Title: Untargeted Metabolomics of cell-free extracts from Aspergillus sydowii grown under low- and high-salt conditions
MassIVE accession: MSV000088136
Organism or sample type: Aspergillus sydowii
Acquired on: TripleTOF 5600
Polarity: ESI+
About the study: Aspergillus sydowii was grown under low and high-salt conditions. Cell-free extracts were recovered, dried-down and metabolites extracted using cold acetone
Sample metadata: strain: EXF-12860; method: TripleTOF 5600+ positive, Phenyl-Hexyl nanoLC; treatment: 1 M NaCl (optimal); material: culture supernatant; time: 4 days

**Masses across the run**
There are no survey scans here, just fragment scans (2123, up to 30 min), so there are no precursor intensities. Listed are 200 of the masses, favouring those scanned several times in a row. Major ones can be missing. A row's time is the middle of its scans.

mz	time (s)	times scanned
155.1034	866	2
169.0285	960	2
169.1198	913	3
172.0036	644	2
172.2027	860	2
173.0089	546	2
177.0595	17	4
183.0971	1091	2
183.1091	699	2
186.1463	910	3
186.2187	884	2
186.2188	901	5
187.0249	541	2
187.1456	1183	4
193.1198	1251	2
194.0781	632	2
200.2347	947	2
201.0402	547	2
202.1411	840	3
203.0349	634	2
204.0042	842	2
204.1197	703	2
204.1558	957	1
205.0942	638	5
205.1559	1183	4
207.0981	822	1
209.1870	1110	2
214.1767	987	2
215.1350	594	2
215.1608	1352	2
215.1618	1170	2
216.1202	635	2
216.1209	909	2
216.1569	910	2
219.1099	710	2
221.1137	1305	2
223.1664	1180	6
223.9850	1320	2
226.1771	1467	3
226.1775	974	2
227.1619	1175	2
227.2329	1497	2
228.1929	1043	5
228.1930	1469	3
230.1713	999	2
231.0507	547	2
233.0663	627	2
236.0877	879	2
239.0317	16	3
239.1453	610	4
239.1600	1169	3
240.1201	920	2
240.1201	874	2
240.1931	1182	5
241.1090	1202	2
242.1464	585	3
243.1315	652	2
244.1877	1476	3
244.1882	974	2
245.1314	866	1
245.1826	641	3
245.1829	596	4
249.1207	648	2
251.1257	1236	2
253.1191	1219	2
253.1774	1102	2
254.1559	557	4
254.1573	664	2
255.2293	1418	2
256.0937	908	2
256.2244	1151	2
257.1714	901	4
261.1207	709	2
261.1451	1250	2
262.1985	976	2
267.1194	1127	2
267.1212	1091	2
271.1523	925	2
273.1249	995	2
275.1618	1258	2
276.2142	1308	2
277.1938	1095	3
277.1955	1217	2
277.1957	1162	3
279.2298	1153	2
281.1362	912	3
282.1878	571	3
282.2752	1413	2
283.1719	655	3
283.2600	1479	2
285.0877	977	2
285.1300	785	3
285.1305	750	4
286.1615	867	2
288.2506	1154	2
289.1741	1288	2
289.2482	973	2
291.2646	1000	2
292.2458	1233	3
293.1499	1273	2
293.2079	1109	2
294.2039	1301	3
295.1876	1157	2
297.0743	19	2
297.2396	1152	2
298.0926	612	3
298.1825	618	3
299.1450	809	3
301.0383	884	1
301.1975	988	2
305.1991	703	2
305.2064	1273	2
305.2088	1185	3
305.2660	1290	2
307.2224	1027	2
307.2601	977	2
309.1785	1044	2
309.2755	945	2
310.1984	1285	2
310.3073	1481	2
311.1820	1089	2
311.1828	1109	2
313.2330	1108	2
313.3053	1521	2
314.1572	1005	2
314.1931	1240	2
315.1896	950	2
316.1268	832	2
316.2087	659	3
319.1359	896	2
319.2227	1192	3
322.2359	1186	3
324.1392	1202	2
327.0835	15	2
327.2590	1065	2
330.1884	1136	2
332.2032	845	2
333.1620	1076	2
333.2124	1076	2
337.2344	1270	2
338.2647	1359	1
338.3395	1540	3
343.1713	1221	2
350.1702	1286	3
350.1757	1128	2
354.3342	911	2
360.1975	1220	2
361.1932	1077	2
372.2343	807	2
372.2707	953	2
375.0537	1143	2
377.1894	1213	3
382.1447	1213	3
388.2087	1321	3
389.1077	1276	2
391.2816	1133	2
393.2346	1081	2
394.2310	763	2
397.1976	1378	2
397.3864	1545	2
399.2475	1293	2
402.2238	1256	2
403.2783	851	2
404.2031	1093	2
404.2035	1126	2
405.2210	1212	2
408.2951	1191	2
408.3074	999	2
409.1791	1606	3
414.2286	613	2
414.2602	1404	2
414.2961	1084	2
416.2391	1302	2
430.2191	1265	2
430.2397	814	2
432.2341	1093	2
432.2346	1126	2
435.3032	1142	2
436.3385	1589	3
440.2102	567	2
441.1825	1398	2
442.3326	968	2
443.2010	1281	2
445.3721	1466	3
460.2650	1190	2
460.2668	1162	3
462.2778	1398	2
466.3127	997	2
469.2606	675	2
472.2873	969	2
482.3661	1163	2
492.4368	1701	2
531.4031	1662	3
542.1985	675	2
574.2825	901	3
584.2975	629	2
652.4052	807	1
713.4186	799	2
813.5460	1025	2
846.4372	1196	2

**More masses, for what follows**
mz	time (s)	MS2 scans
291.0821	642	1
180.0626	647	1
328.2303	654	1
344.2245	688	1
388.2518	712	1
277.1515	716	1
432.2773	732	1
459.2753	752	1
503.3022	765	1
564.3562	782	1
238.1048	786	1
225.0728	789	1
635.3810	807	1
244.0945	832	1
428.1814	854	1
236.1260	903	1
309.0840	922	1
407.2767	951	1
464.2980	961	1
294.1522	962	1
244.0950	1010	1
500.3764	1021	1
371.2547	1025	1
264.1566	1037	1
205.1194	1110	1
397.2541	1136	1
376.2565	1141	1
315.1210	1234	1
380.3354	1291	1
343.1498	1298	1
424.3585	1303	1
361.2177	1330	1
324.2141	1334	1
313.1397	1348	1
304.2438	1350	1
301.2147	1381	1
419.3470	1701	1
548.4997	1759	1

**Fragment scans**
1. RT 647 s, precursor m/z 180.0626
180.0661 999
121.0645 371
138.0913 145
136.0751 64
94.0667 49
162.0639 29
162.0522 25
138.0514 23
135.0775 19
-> Likely 4-Acetamidobenzoic acid, CC(=O)Nc1ccc(C(=O)O)cc1 (C9H9NO3, [M+H]+).
Possible structures for C9H9NO3 [M+H]+ (probability):
4-Acetamidobenzoic acid, CC(=O)Nc1ccc(C(=O)O)cc1: 0.71
other: 0.29
Peaks:
94.0667: C6H8N+
121.0645: C8H9O+
136.0751: C8H10NO+
180.0661: precursor

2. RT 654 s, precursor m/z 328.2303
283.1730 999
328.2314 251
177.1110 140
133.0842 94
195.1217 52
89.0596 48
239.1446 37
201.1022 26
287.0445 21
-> [M+NH4]+ of C14H30O7; best candidate, uncertain: CCOCCOCCOCCOCCOCCOCCO. Class: Organooxygen compounds.
Possible structures for C14H30O7 [M+NH4]+ (probability):
CCOCCOCCOCCOCCOCCOCCO: 0.60
other: 0.40
Peaks:
89.0596: C4H9O2+
133.0842: C6H13O3+
177.1110: C8H17O4+
195.1217: C8H19O5+
283.1730: C12H27O7+
328.2314: precursor

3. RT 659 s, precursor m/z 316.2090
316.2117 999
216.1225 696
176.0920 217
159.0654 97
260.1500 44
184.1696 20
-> [M+H]+ of C16H29NO5; best candidate, uncertain: COC(=O)CCC(=O)OCCN1C(C)(C)CC(O)CC1(C)C.
Possible structures for C16H29NO5 [M+H]+ (probability):
COC(=O)CCC(=O)OCCN1C(C)(C)CC(O)CC1(C)C: 0.64
C=C(CC(=O)OC)OOCCN1C(C)(C)CC(O)CC1(C)C: 0.06
COC(=O)CCC(=O)OCCN1C(C)(C)CCC(O)C1(C)C: 0.03
other: 0.27
Peaks:
159.0654: C7H11O4+
176.0920: C7H14NO4+
216.1225: C10H18NO4+
260.1500: C12H22NO5+
316.2117: precursor

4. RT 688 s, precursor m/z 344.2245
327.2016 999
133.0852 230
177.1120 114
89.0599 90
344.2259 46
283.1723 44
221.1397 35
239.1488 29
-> [M+NH4]+ of C14H30O8: heptaethylene glycol, OCCOCCOCCOCCOCCOCCOCCO. Class: Organooxygen compounds.
Possible structures for C14H30O8 [M+NH4]+ (probability):
heptaethylene glycol, OCCOCCOCCOCCOCCOCCOCCO: 0.97
other: 0.03
Peaks:
89.0599: C4H9O2+ (piece *CCOCCO)
133.0852: C6H13O3+ (piece *CCOCCOCCO)
177.1120: C8H17O4+ (piece *CCOCCOCCOCCO)
283.1723: C12H27O7+ (piece *OCCOCCOCCOCCOCCOCCO)
327.2016: C14H31O8+
344.2259: precursor

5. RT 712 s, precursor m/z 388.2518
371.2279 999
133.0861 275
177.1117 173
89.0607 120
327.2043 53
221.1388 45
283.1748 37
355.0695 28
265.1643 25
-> [M+NH4]+ of C16H34O9: Octaethylene glycol, OCCOCCOCCOCCOCCOCCOCCOCCO. Class: Organooxygen compounds.
Possible structures for C16H34O9 [M+NH4]+ (probability):
Octaethylene glycol, OCCOCCOCCOCCOCCOCCOCCOCCO: 0.91
other: 0.09
Peaks:
89.0607: C4H9O2+ (piece *CCOCCO)
133.0861: C6H13O3+ (piece *CCOCCOCCO)
177.1117: C8H17O4+ (piece *CCOCCOCCOCCO)
327.2043: C14H31O8+ (piece *OCCOCCOCCOCCOCCOCCOCCO)
371.2279: C16H35O9+

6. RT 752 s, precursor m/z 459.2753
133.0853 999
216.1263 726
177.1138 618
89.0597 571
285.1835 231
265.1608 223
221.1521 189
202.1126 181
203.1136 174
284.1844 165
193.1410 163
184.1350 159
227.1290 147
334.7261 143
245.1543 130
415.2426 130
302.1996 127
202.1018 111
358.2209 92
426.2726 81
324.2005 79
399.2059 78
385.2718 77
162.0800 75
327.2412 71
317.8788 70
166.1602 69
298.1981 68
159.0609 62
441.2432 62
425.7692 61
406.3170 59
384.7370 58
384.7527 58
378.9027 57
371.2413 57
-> Likely decaethylene glycol, OCCOCCOCCOCCOCCOCCOCCOCCOCCOCCO (C20H42O11, [M+H]+). This scan alone may not settle the call.
Possible structures for C20H42O11 [M+H]+ (probability):
decaethylene glycol, OCCOCCOCCOCCOCCOCCOCCOCCOCCOCCO: 0.74
other: 0.26
Peaks:
89.0597: C4H9O2+ (piece *CCOCCO)
133.0853: C6H13O3+ (piece *CCOCCOCCO)
177.1138: C8H17O4+ (piece *CCOCCOCCOCCO)
221.1521: C14H21O2+
227.1290: C12H19O4+
245.1543: C16H21O2+

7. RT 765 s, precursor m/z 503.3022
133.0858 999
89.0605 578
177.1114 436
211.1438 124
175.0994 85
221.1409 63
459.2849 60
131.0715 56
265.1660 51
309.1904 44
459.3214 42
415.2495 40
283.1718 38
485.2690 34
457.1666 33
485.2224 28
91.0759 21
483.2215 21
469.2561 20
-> [M+H]+ of C22H46O12. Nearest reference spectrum undecaethylene glycol, OCCOCCOCCOCCOCCOCCOCCOCCOCCOCCOCCO; the fit is partial, so an isomer is as likely. Compound class: Organooxygen compounds.
Peaks:
89.0605: C4H9O2+
131.0715: C6H11O3+
133.0858: C6H13O3+
177.1114: C8H17O4+
221.1409: C10H21O5+
265.1660: C12H25O6+
459.2849: C20H43O11+

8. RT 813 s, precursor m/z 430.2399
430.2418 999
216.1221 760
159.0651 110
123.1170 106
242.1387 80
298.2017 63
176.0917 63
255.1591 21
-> Likely COC(=O)CCC(=O)OCCN1C(C)(C)CC(OC(=O)CCC(=O)OC)CC1(C)C (C21H35NO8, [M+H]+). Class: Carboxylic acids and derivatives.
Possible structures for C21H35NO8 [M+H]+ (probability):
COC(=O)CCC(=O)OCCN1C(C)(C)CC(OC(=O)CCC(=O)OC)CC1(C)C: 0.76
other: 0.24
Peaks:
123.1170: C9H15+
159.0651: C7H11O4+ (piece *CCOC(=O)CCC(=O)OC)
176.0917: C7H14NO4+
216.1221: C10H18NO4+
242.1387: C12H20NO4+
298.2017: C16H28NO4+
430.2418: precursor

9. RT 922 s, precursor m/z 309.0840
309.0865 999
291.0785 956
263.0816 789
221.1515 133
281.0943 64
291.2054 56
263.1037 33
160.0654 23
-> [M+H]+ of C17H12N2O4; best candidate, uncertain: Flazin, O=C(O)c1cc2c([nH]c3ccccc32)c(-c2ccc(CO)o2)n1.
Possible structures for C17H12N2O4 [M+H]+ (probability):
Flazin, O=C(O)c1cc2c([nH]c3ccccc32)c(-c2ccc(CO)o2)n1: 0.68
Chaetominedione, O=c1[nH]c(=O)c(-c2ccc(CO)o2)c2[nH]c3ccccc3cc1-2: 0.06
O=C(O)c1ccc2c(=O)n3c(c(O)c2n1)-c1ccccc1CC3: 0.03
O=C1c2ncccc2-c2[nH]c(=O)c3cc(CO)c(CO)cc3c21: 0.03
other: 0.20
Peaks:
263.0816: C16H11N2O2+
281.0943: C16H13N2O3+
291.0785: C17H11N2O3+
309.0865: precursor

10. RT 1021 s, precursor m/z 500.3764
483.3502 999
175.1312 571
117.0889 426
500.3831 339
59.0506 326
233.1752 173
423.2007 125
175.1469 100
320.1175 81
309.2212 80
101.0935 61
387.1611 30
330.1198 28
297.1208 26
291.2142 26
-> Tentatively PPG (8), CC(O)COC(C)COC(C)COC(C)COC(C)COC(C)COC(C)COC(C)CO or a related isomer (C24H50O9, [M+NH4]+). Class: Organooxygen compounds.
Possible structures for C24H50O9 [M+NH4]+ (probability):
PPG (8), CC(O)COC(C)COC(C)COC(C)COC(C)COC(C)COC(C)COC(C)CO: 0.19
CC(O)COC(C)COC(C)COC(C)COCC(C)OCC(C)OCC(C)OCC(C)O: 0.07
OCCCOCCCOCCCOCCCOCCCOCCCOCCCOCCCO: 0.06
other: 0.68
Peaks:
59.0506: C3H7O+
175.1312: C9H19O3+
175.1469: C13H19+
233.1752: C12H25O4+
483.3502: C24H51O9+
500.3831: precursor

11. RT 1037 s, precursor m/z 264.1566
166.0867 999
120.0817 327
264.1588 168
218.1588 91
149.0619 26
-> [M+H]+ of C15H21NO3; best candidate, uncertain: Phe-C6:0, CCCCCC(=O)NC(Cc1ccccc1)C(=O)O. Class: Carboxylic acids and derivatives.
Possible structures for C15H21NO3 [M+H]+ (probability):
Phe-C6:0, CCCCCC(=O)NC(Cc1ccccc1)C(=O)O: 0.65
2-(4-methylpentanoylamino)-3-phenylpropanoic acid, CC(C)CCC(=O)NC(Cc1ccccc1)C(=O)O: 0.07
other: 0.28
Peaks:
120.0817: C8H10N+
166.0867: C9H12NO2+
264.1588: precursor

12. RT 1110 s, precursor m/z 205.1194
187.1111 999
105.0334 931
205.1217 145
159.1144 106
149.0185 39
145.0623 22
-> [M+H]+ of C13H16O2; best candidate, uncertain: (1-hydroxycyclohexyl)-phenylmethanone, O=C(c1ccccc1)C1(O)CCCCC1. Class: Organooxygen compounds.
Possible structures for C13H16O2 [M+H]+ (probability):
(1-hydroxycyclohexyl)-phenylmethanone, O=C(c1ccccc1)C1(O)CCCCC1: 0.52
(2-hydroxycyclohexyl)-phenylmethanone, O=C(c1ccccc1)C1CCCCC1O: 0.03
other: 0.45
Peaks:
105.0334: C7H5O+
187.1111: C13H15O+
205.1217: precursor

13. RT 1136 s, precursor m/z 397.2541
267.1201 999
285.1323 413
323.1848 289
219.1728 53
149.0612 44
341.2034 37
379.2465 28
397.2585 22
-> Likely CC(C)(C)c1cc(CCC(=O)OCC(CO)(CO)CO)cc(C(C)(C)C)c1O (C22H36O6, [M+H]+).
Possible structures for C22H36O6 [M+H]+ (probability):
CC(C)(C)c1cc(CCC(=O)OCC(CO)(CO)CO)cc(C(C)(C)C)c1O: 0.74
other: 0.26
Peaks:
149.0612: C9H9O2+
219.1728: C15H23O+ (piece *Cc1cc(C(C)(C)C)c(O)c(C(C)(C)C)c1)
267.1201: C14H19O5+
285.1323: C14H21O6+
323.1848: C18H27O5+
397.2585: precursor

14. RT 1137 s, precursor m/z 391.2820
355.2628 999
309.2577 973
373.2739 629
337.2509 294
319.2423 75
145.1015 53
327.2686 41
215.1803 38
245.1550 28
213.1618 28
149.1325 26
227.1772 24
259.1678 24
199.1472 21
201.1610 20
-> Putatively 12-Ketolithocholic acid (C24H38O4, [M+H]+): CC(CCC(=O)O)C1CCC2C3CCC4CC(O)CCC4(C)C3CC(=O)C12C. (Lipids and lipid-like molecules > Steroids and steroid derivatives).
Peaks:
145.1015: C11H13+
149.1325: C11H17+
199.1472: C15H19+
213.1618: C16H21+
215.1803: C16H23+
227.1772: C17H23+
245.1550: C16H21O2+
259.1678: C17H23O2+
309.2577: C23H33+
319.2423: C24H31+
327.2686: C23H35O+
337.2509: C24H33O+
355.2628: C24H35O2+
373.2739: C24H37O3+

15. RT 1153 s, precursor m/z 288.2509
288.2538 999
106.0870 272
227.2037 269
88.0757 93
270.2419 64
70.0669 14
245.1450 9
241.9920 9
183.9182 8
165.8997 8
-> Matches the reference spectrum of Lauryl diethanolamide. Formula C16H33NO3, ion [M+H]+, structure CCCCCCCCCCCC(=O)N(CCO)CCO. The spectrum does not place double bonds or branches. Belongs to Fatty Acyls.
Peaks:
70.0669: C4H8N+
88.0757: C4H10NO+
106.0870: C4H12NO2+
270.2419: C16H32NO2+
288.2538: precursor

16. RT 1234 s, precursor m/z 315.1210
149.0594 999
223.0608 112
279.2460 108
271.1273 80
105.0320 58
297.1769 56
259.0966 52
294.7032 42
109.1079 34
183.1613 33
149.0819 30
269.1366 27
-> [M+H]+ of C18H18O5; best candidate, uncertain: Diethylene glycol dibenzoate, O=C(OCCOCCOC(=O)c1ccccc1)c1ccccc1.
Possible structures for C18H18O5 [M+H]+ (probability):
Diethylene glycol dibenzoate, O=C(OCCOCCOC(=O)c1ccccc1)c1ccccc1: 0.68
other: 0.32
Peaks:
105.0320: C7H5O+
149.0594: C9H9O2+
223.0608: C11H11O5+
259.0966: C15H15O4+

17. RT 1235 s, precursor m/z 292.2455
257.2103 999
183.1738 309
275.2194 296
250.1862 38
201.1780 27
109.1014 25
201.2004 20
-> Probably MG 12:0, C15H30O4, as [M+NH4]+.
Peaks:
183.1738: C12H23O+
257.2103: C15H29O3+
275.2194: C15H31O4+

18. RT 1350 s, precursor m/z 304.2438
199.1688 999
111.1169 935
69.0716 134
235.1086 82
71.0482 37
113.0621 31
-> Likely 2,2,4-Trimethyl-1,3-pentadienol diisobutyrate, CC(C)C(=O)OCC(C)(C)C(OC(=O)C(C)C)C(C)C (C16H30O4, [M+NH4]+). Class: Carboxylic acids and derivatives.
Possible structures for C16H30O4 [M+NH4]+ (probability):
2,2,4-Trimethyl-1,3-pentadienol diisobutyrate, CC(C)C(=O)OCC(C)(C)C(OC(=O)C(C)C)C(C)C: 0.87
other: 0.13
Peaks:
69.0716: C5H9+
111.1169: C8H15+
199.1688: C12H23O2+

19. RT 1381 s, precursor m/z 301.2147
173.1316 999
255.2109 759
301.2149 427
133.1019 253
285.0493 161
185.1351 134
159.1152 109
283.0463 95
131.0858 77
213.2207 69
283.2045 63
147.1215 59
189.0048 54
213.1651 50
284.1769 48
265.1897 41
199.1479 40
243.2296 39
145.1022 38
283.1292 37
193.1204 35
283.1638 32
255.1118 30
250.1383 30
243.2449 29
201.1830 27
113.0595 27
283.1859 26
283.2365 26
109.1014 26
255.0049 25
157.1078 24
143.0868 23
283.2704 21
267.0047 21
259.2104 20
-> [M+H]+ of C20H28O2; best candidate, uncertain: dehydroabietic acid, CC(C)c1ccc2c(c1)CCC1C(C)(C(=O)O)CCCC21C. Class: Prenol lipids.
Possible structures for C20H28O2 [M+H]+ (probability):
dehydroabietic acid, CC(C)c1ccc2c(c1)CCC1C(C)(C(=O)O)CCCC21C: 0.62
CCc1c(C)ccc2c1CCC1C(C)(C(=O)O)CCCC21C: 0.04
C=CC12CC3CCC4C(C)(C(=O)O)CCCC4(C)C3=CC1C2: 0.04
C=C1CC23C=C1CCC2C1(C)CCCC(C)(C(=O)O)C1CC3 (in silico): 0.03
CC(C)c1ccc2c(c1)CCC1C(C)(OC=O)CCCC21C: 0.03
other: 0.24
Peaks:
131.0858: C10H11+
133.1019: C10H13+
159.1152: C12H15+
173.1316: C13H17+
213.1651: C16H21+
255.2109: C19H27+
283.2045: C20H27O+
301.2149: precursor

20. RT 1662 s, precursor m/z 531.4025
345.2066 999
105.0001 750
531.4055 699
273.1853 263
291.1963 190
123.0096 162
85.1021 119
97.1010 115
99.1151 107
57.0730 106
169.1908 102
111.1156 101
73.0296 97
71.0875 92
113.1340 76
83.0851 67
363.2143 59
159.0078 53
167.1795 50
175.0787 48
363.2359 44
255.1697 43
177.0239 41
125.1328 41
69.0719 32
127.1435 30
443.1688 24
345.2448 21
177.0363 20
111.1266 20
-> C30H58O5S, [M+H]+, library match (level 2). SMILES CCCCCCCCCCCCOC(=O)CCSCCC(=O)OCCCCCCC(O)CCCCC The spectrum does not place double bonds or branches. Compound class: Carboxylic acids and derivatives.
Peaks:
71.0875: C5H11+
73.0296: C3H5O2+
83.0851: C6H11+
85.1021: C6H13+
97.1010: C7H13+
99.1151: C7H15+
105.0001: C3H5O2S+
111.1156: C8H15+
113.1340: C8H17+
125.1328: C9H17+
167.1795: C12H23+
177.0239: C6H9O4S+
345.2066: C18H33O4S+
531.4055: precursor

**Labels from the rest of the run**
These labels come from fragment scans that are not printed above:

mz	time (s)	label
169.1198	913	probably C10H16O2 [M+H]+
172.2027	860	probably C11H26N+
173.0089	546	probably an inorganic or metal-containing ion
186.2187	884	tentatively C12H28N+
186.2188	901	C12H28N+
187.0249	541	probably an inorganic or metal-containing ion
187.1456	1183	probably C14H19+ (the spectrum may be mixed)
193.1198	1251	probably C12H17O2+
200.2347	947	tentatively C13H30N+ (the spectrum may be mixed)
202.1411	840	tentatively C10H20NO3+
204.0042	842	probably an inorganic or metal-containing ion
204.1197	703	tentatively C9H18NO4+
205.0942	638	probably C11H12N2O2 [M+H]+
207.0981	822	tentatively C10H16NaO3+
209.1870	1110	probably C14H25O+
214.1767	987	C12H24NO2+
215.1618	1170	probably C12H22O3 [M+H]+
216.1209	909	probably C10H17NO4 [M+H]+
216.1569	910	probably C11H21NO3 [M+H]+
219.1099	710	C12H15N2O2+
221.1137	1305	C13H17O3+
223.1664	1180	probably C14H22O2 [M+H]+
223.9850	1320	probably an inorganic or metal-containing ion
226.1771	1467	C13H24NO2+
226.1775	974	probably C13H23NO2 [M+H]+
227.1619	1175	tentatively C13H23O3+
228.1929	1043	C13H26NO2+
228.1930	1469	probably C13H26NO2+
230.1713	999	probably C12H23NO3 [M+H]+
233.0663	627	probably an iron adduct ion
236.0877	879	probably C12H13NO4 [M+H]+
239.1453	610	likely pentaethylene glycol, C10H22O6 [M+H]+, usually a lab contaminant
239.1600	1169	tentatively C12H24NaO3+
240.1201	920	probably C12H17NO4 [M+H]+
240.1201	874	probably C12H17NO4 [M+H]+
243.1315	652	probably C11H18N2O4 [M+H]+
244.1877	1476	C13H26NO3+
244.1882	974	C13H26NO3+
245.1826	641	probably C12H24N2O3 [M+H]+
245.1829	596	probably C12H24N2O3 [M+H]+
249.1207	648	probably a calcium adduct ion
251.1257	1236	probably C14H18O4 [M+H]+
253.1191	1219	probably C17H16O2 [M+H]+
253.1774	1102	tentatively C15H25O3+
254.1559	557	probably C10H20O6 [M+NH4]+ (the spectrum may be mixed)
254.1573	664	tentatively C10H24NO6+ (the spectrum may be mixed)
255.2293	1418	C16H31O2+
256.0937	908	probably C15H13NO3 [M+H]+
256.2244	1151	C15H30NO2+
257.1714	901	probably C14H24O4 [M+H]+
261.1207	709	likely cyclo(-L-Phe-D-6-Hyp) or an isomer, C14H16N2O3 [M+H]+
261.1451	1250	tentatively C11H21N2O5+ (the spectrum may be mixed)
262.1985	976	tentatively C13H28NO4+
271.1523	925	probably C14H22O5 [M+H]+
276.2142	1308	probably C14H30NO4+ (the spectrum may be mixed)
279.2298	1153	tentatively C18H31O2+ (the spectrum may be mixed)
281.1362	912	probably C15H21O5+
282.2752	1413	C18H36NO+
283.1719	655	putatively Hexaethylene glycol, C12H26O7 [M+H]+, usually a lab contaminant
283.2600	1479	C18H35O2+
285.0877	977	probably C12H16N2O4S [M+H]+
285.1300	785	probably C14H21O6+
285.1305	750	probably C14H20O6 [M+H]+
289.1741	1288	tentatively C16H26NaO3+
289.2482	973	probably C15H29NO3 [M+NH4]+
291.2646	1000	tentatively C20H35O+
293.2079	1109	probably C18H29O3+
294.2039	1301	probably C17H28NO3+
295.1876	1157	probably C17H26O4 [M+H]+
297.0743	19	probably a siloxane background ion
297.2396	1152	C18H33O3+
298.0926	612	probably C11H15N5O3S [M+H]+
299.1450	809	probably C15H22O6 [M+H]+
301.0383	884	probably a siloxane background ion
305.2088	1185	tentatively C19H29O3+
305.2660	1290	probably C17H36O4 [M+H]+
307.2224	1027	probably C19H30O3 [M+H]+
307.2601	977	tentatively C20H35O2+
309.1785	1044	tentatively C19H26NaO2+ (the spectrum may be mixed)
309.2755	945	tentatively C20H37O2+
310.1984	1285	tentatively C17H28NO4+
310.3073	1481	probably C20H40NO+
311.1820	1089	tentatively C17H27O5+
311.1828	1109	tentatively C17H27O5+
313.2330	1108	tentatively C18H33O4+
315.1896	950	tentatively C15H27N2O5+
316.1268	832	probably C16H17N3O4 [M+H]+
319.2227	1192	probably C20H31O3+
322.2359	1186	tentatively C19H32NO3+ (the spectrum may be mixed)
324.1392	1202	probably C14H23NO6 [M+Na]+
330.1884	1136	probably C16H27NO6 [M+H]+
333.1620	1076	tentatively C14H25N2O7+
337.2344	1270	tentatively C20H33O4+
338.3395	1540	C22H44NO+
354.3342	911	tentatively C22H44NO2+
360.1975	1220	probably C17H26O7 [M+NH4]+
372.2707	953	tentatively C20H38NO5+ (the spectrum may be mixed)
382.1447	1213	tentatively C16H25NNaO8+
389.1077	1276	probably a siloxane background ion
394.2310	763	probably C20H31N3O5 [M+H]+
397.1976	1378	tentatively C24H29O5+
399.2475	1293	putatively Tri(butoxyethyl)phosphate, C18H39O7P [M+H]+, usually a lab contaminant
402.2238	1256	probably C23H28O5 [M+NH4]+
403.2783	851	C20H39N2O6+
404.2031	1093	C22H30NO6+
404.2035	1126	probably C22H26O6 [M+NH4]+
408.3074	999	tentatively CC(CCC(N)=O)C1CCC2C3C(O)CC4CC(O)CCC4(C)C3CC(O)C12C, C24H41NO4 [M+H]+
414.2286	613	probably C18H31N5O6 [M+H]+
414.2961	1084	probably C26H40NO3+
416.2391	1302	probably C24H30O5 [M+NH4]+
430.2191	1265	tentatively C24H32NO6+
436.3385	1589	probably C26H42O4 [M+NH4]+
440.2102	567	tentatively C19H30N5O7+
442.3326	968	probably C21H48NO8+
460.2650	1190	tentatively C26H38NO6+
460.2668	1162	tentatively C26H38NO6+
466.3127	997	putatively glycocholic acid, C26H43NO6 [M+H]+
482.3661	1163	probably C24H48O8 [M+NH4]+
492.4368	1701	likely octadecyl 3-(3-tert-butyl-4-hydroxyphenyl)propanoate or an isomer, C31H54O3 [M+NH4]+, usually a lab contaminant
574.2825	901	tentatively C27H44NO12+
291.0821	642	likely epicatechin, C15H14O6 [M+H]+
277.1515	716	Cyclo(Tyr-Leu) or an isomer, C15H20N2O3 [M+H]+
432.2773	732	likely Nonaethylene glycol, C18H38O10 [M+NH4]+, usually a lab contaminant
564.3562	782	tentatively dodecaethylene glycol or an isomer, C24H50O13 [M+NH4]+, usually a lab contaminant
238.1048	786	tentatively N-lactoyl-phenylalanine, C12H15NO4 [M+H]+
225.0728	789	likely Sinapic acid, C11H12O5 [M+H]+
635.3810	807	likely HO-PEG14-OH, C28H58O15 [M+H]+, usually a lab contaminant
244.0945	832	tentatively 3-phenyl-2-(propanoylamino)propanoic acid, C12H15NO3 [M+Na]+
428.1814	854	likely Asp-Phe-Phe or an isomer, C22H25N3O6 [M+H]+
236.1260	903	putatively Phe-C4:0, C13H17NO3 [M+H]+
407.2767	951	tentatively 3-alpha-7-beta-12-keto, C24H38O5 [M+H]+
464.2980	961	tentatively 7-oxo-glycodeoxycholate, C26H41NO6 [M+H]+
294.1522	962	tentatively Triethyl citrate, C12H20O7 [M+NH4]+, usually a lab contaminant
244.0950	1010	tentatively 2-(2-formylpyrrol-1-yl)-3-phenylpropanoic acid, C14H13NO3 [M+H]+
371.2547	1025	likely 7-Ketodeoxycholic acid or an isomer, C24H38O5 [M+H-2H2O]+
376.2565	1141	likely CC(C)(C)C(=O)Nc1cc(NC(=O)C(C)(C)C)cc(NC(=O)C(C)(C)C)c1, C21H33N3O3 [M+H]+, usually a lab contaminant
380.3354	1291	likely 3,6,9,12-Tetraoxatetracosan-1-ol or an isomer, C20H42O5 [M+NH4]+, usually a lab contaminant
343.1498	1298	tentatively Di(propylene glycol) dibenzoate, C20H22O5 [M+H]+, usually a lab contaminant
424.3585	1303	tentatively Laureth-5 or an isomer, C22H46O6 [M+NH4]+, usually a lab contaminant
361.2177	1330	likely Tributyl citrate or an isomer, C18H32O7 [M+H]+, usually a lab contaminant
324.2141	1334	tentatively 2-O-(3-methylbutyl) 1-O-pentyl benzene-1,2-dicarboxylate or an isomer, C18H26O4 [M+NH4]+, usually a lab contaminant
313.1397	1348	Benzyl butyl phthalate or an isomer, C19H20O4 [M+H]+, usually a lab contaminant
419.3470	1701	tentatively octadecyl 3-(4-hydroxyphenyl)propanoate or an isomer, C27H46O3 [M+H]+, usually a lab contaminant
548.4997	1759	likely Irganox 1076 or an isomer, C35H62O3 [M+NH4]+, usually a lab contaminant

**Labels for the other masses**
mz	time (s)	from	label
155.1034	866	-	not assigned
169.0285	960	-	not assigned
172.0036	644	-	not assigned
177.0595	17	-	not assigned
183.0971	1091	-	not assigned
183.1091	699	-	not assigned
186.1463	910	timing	probably [M+NH4]+ of the molecule that gives 169.1198 (C10H16O2)
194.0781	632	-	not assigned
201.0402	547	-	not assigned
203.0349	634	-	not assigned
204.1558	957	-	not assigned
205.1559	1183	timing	probably [M+H-H2O]+ of the molecule that gives 223.1664 (C14H22O2)
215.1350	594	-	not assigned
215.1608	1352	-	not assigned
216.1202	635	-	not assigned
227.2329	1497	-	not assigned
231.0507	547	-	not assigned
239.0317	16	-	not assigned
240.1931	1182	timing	probably [M+NH4]+ of the molecule that gives 223.1664 (C14H22O2)
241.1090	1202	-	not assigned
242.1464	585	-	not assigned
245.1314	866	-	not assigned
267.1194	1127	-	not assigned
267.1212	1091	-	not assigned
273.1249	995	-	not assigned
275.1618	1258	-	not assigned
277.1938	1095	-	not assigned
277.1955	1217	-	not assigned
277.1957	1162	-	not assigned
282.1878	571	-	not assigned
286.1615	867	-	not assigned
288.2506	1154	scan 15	putatively Lauryl diethanolamide or an isomer, C16H33NO3 [M+H]+, usually a lab contaminant
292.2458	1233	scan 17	likely MG 12:0, C15H30O4 [M+NH4]+
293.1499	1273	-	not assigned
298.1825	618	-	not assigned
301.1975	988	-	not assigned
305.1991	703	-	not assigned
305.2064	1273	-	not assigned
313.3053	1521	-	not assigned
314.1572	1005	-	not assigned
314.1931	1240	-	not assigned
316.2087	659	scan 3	tentatively COC(=O)CCC(=O)OCCN1C(C)(C)CC(O)CC1(C)C, C16H29NO5 [M+H]+, usually a lab contaminant
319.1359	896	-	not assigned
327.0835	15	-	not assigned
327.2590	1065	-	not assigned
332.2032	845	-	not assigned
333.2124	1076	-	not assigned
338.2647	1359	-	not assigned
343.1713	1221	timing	probably [M+H]+ of the molecule that gives 360.1975 (C17H26O7)
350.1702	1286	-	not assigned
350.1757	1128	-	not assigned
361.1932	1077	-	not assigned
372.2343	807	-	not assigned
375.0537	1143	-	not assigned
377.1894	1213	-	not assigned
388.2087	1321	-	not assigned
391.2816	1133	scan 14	putatively 12-Ketolithocholic acid, C24H38O4 [M+H]+
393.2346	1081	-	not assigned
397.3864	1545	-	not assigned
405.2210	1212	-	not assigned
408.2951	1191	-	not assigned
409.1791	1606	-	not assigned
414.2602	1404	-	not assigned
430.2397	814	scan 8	likely COC(=O)CCC(=O)OCCN1C(C)(C)CC(OC(=O)CCC(=O)OC)CC1(C)C, C21H35NO8 [M+H]+, usually a lab contaminant
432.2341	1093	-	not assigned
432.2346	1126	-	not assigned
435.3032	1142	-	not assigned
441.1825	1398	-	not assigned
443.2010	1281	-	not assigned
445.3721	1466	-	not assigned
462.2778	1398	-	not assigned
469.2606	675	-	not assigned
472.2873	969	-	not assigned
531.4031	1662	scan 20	putatively CCCCCCCCCCCCOC(=O)CCSCCC(=O)OCCCCCCC(O)CCCCC or an isomer, C30H58O5S [M+H]+, usually a lab contaminant
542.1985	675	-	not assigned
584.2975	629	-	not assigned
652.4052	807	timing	probably [M+NH4]+ of the molecule that gives 635.3810 (likely HO-PEG14-OH), usually a lab contaminant
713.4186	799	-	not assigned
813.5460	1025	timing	probably [2M+H]+ of the molecule that gives 371.2547 (likely 7-Ketodeoxycholic acid or an isomer)
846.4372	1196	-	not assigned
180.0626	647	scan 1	likely 4-Acetamidobenzoic acid, C9H9NO3 [M+H]+
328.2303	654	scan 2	tentatively CCOCCOCCOCCOCCOCCOCCO, C14H30O7 [M+NH4]+, usually a lab contaminant
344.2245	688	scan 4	heptaethylene glycol, C14H30O8 [M+NH4]+, usually a lab contaminant
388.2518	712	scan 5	Octaethylene glycol, C16H34O9 [M+NH4]+, usually a lab contaminant
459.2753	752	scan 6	likely decaethylene glycol, C20H42O11 [M+H]+, usually a lab contaminant
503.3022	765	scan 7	tentatively undecaethylene glycol or an isomer, C22H46O12 [M+H]+, usually a lab contaminant
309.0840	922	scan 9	tentatively Flazin, C17H12N2O4 [M+H]+
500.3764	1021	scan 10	tentatively PPG (8) or an isomer, C24H50O9 [M+NH4]+, usually a lab contaminant
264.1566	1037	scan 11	tentatively Phe-C6:0, C15H21NO3 [M+H]+
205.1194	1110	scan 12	tentatively (1-hydroxycyclohexyl)-phenylmethanone, C13H16O2 [M+H]+, usually a lab contaminant
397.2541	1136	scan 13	likely CC(C)(C)c1cc(CCC(=O)OCC(CO)(CO)CO)cc(C(C)(C)C)c1O, C22H36O6 [M+H]+, usually a lab contaminant
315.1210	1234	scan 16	tentatively Diethylene glycol dibenzoate, C18H18O5 [M+H]+, usually a lab contaminant
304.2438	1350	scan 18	likely 2,2,4-Trimethyl-1,3-pentadienol diisobutyrate, C16H30O4 [M+NH4]+, usually a lab contaminant
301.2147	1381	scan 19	tentatively dehydroabietic acid, C20H28O2 [M+H]+

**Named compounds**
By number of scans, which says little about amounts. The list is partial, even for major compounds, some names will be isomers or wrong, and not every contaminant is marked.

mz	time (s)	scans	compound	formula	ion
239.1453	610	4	likely pentaethylene glycol, usually a lab contaminant	C10H22O6	[M+H]+
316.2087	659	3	tentatively COC(=O)CCC(=O)OCCN1C(C)(C)CC(O)CC1(C)C, usually a lab contaminant	C16H29NO5	[M+H]+
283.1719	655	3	putatively Hexaethylene glycol, usually a lab contaminant	C12H26O7	[M+H]+
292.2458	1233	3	likely MG 12:0	C15H30O4	[M+NH4]+
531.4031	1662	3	putatively CCCCCCCCCCCCOC(=O)CCSCCC(=O)OCCCCCCC(O)CCCCC or an isomer, usually a lab contaminant	C30H58O5S	[M+H]+
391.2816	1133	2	putatively 12-Ketolithocholic acid	C24H38O4	[M+H]+
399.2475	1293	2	putatively Tri(butoxyethyl)phosphate, usually a lab contaminant	C18H39O7P	[M+H]+
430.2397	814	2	likely COC(=O)CCC(=O)OCCN1C(C)(C)CC(OC(=O)CCC(=O)OC)CC1(C)C, usually a lab contaminant	C21H35NO8	[M+H]+
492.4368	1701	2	likely octadecyl 3-(3-tert-butyl-4-hydroxyphenyl)propanoate or an isomer, usually a lab contaminant	C31H54O3	[M+NH4]+
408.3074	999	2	tentatively CC(CCC(N)=O)C1CCC2C3C(O)CC4CC(O)CCC4(C)C3CC(O)C12C	C24H41NO4	[M+H]+
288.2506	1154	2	putatively Lauryl diethanolamide or an isomer, usually a lab contaminant	C16H33NO3	[M+H]+
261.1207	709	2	likely cyclo(-L-Phe-D-6-Hyp) or an isomer	C14H16N2O3	[M+H]+
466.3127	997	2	putatively glycocholic acid	C26H43NO6	[M+H]+
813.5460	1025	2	likely 7-Ketodeoxycholic acid or an isomer	C24H38O5	probably [2M+H]+
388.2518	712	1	Octaethylene glycol, usually a lab contaminant	C16H34O9	[M+NH4]+
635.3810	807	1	likely HO-PEG14-OH, usually a lab contaminant	C28H58O15	[M+H]+
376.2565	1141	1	likely CC(C)(C)C(=O)Nc1cc(NC(=O)C(C)(C)C)cc(NC(=O)C(C)(C)C)c1, usually a lab contaminant	C21H33N3O3	[M+H]+
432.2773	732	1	likely Nonaethylene glycol, usually a lab contaminant	C18H38O10	[M+NH4]+
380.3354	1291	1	likely 3,6,9,12-Tetraoxatetracosan-1-ol or an isomer, usually a lab contaminant	C20H42O5	[M+NH4]+
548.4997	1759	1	likely Irganox 1076 or an isomer, usually a lab contaminant	C35H62O3	[M+NH4]+
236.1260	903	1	putatively Phe-C4:0	C13H17NO3	[M+H]+
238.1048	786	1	tentatively N-lactoyl-phenylalanine	C12H15NO4	[M+H]+
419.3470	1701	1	tentatively octadecyl 3-(4-hydroxyphenyl)propanoate or an isomer, usually a lab contaminant	C27H46O3	[M+H]+
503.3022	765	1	tentatively undecaethylene glycol or an isomer, usually a lab contaminant	C22H46O12	[M+H]+
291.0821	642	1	likely epicatechin	C15H14O6	[M+H]+
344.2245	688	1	heptaethylene glycol, usually a lab contaminant	C14H30O8	[M+NH4]+
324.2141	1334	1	tentatively 2-O-(3-methylbutyl) 1-O-pentyl benzene-1,2-dicarboxylate or an isomer, usually a lab contaminant	C18H26O4	[M+NH4]+
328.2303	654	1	tentatively CCOCCOCCOCCOCCOCCOCCO, usually a lab contaminant	C14H30O7	[M+NH4]+
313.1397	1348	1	Benzyl butyl phthalate or an isomer, usually a lab contaminant	C19H20O4	[M+H]+
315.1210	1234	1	tentatively Diethylene glycol dibenzoate, usually a lab contaminant	C18H18O5	[M+H]+
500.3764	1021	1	tentatively PPG (8) or an isomer, usually a lab contaminant	C24H50O9	[M+NH4]+
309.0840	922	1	tentatively Flazin	C17H12N2O4	[M+H]+
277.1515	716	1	Cyclo(Tyr-Leu) or an isomer	C15H20N2O3	[M+H]+
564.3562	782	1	tentatively dodecaethylene glycol or an isomer, usually a lab contaminant	C24H50O13	[M+NH4]+
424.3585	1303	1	tentatively Laureth-5 or an isomer, usually a lab contaminant	C22H46O6	[M+NH4]+
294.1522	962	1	tentatively Triethyl citrate, usually a lab contaminant	C12H20O7	[M+NH4]+
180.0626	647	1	likely 4-Acetamidobenzoic acid	C9H9NO3	[M+H]+
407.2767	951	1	tentatively 3-alpha-7-beta-12-keto	C24H38O5	[M+H]+
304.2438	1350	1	likely 2,2,4-Trimethyl-1,3-pentadienol diisobutyrate, usually a lab contaminant	C16H30O4	[M+NH4]+
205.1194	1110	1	tentatively (1-hydroxycyclohexyl)-phenylmethanone, usually a lab contaminant	C13H16O2	[M+H]+
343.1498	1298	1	tentatively Di(propylene glycol) dibenzoate, usually a lab contaminant	C20H22O5	[M+H]+
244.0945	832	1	tentatively 3-phenyl-2-(propanoylamino)propanoic acid	C12H15NO3	[M+Na]+
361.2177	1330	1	likely Tributyl citrate or an isomer, usually a lab contaminant	C18H32O7	[M+H]+
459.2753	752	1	likely decaethylene glycol, usually a lab contaminant	C20H42O11	[M+H]+
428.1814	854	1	likely Asp-Phe-Phe or an isomer	C22H25N3O6	[M+H]+
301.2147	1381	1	tentatively dehydroabietic acid	C20H28O2	[M+H]+
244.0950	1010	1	tentatively 2-(2-formylpyrrol-1-yl)-3-phenylpropanoic acid	C14H13NO3	[M+H]+
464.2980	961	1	tentatively 7-oxo-glycodeoxycholate	C26H41NO6	[M+H]+
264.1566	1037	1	tentatively Phe-C6:0	C15H21NO3	[M+H]+
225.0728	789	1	likely Sinapic acid	C11H12O5	[M+H]+
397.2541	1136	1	likely CC(C)(C)c1cc(CCC(=O)OCC(CO)(CO)CO)cc(C(C)(C)C)c1O, usually a lab contaminant	C22H36O6	[M+H]+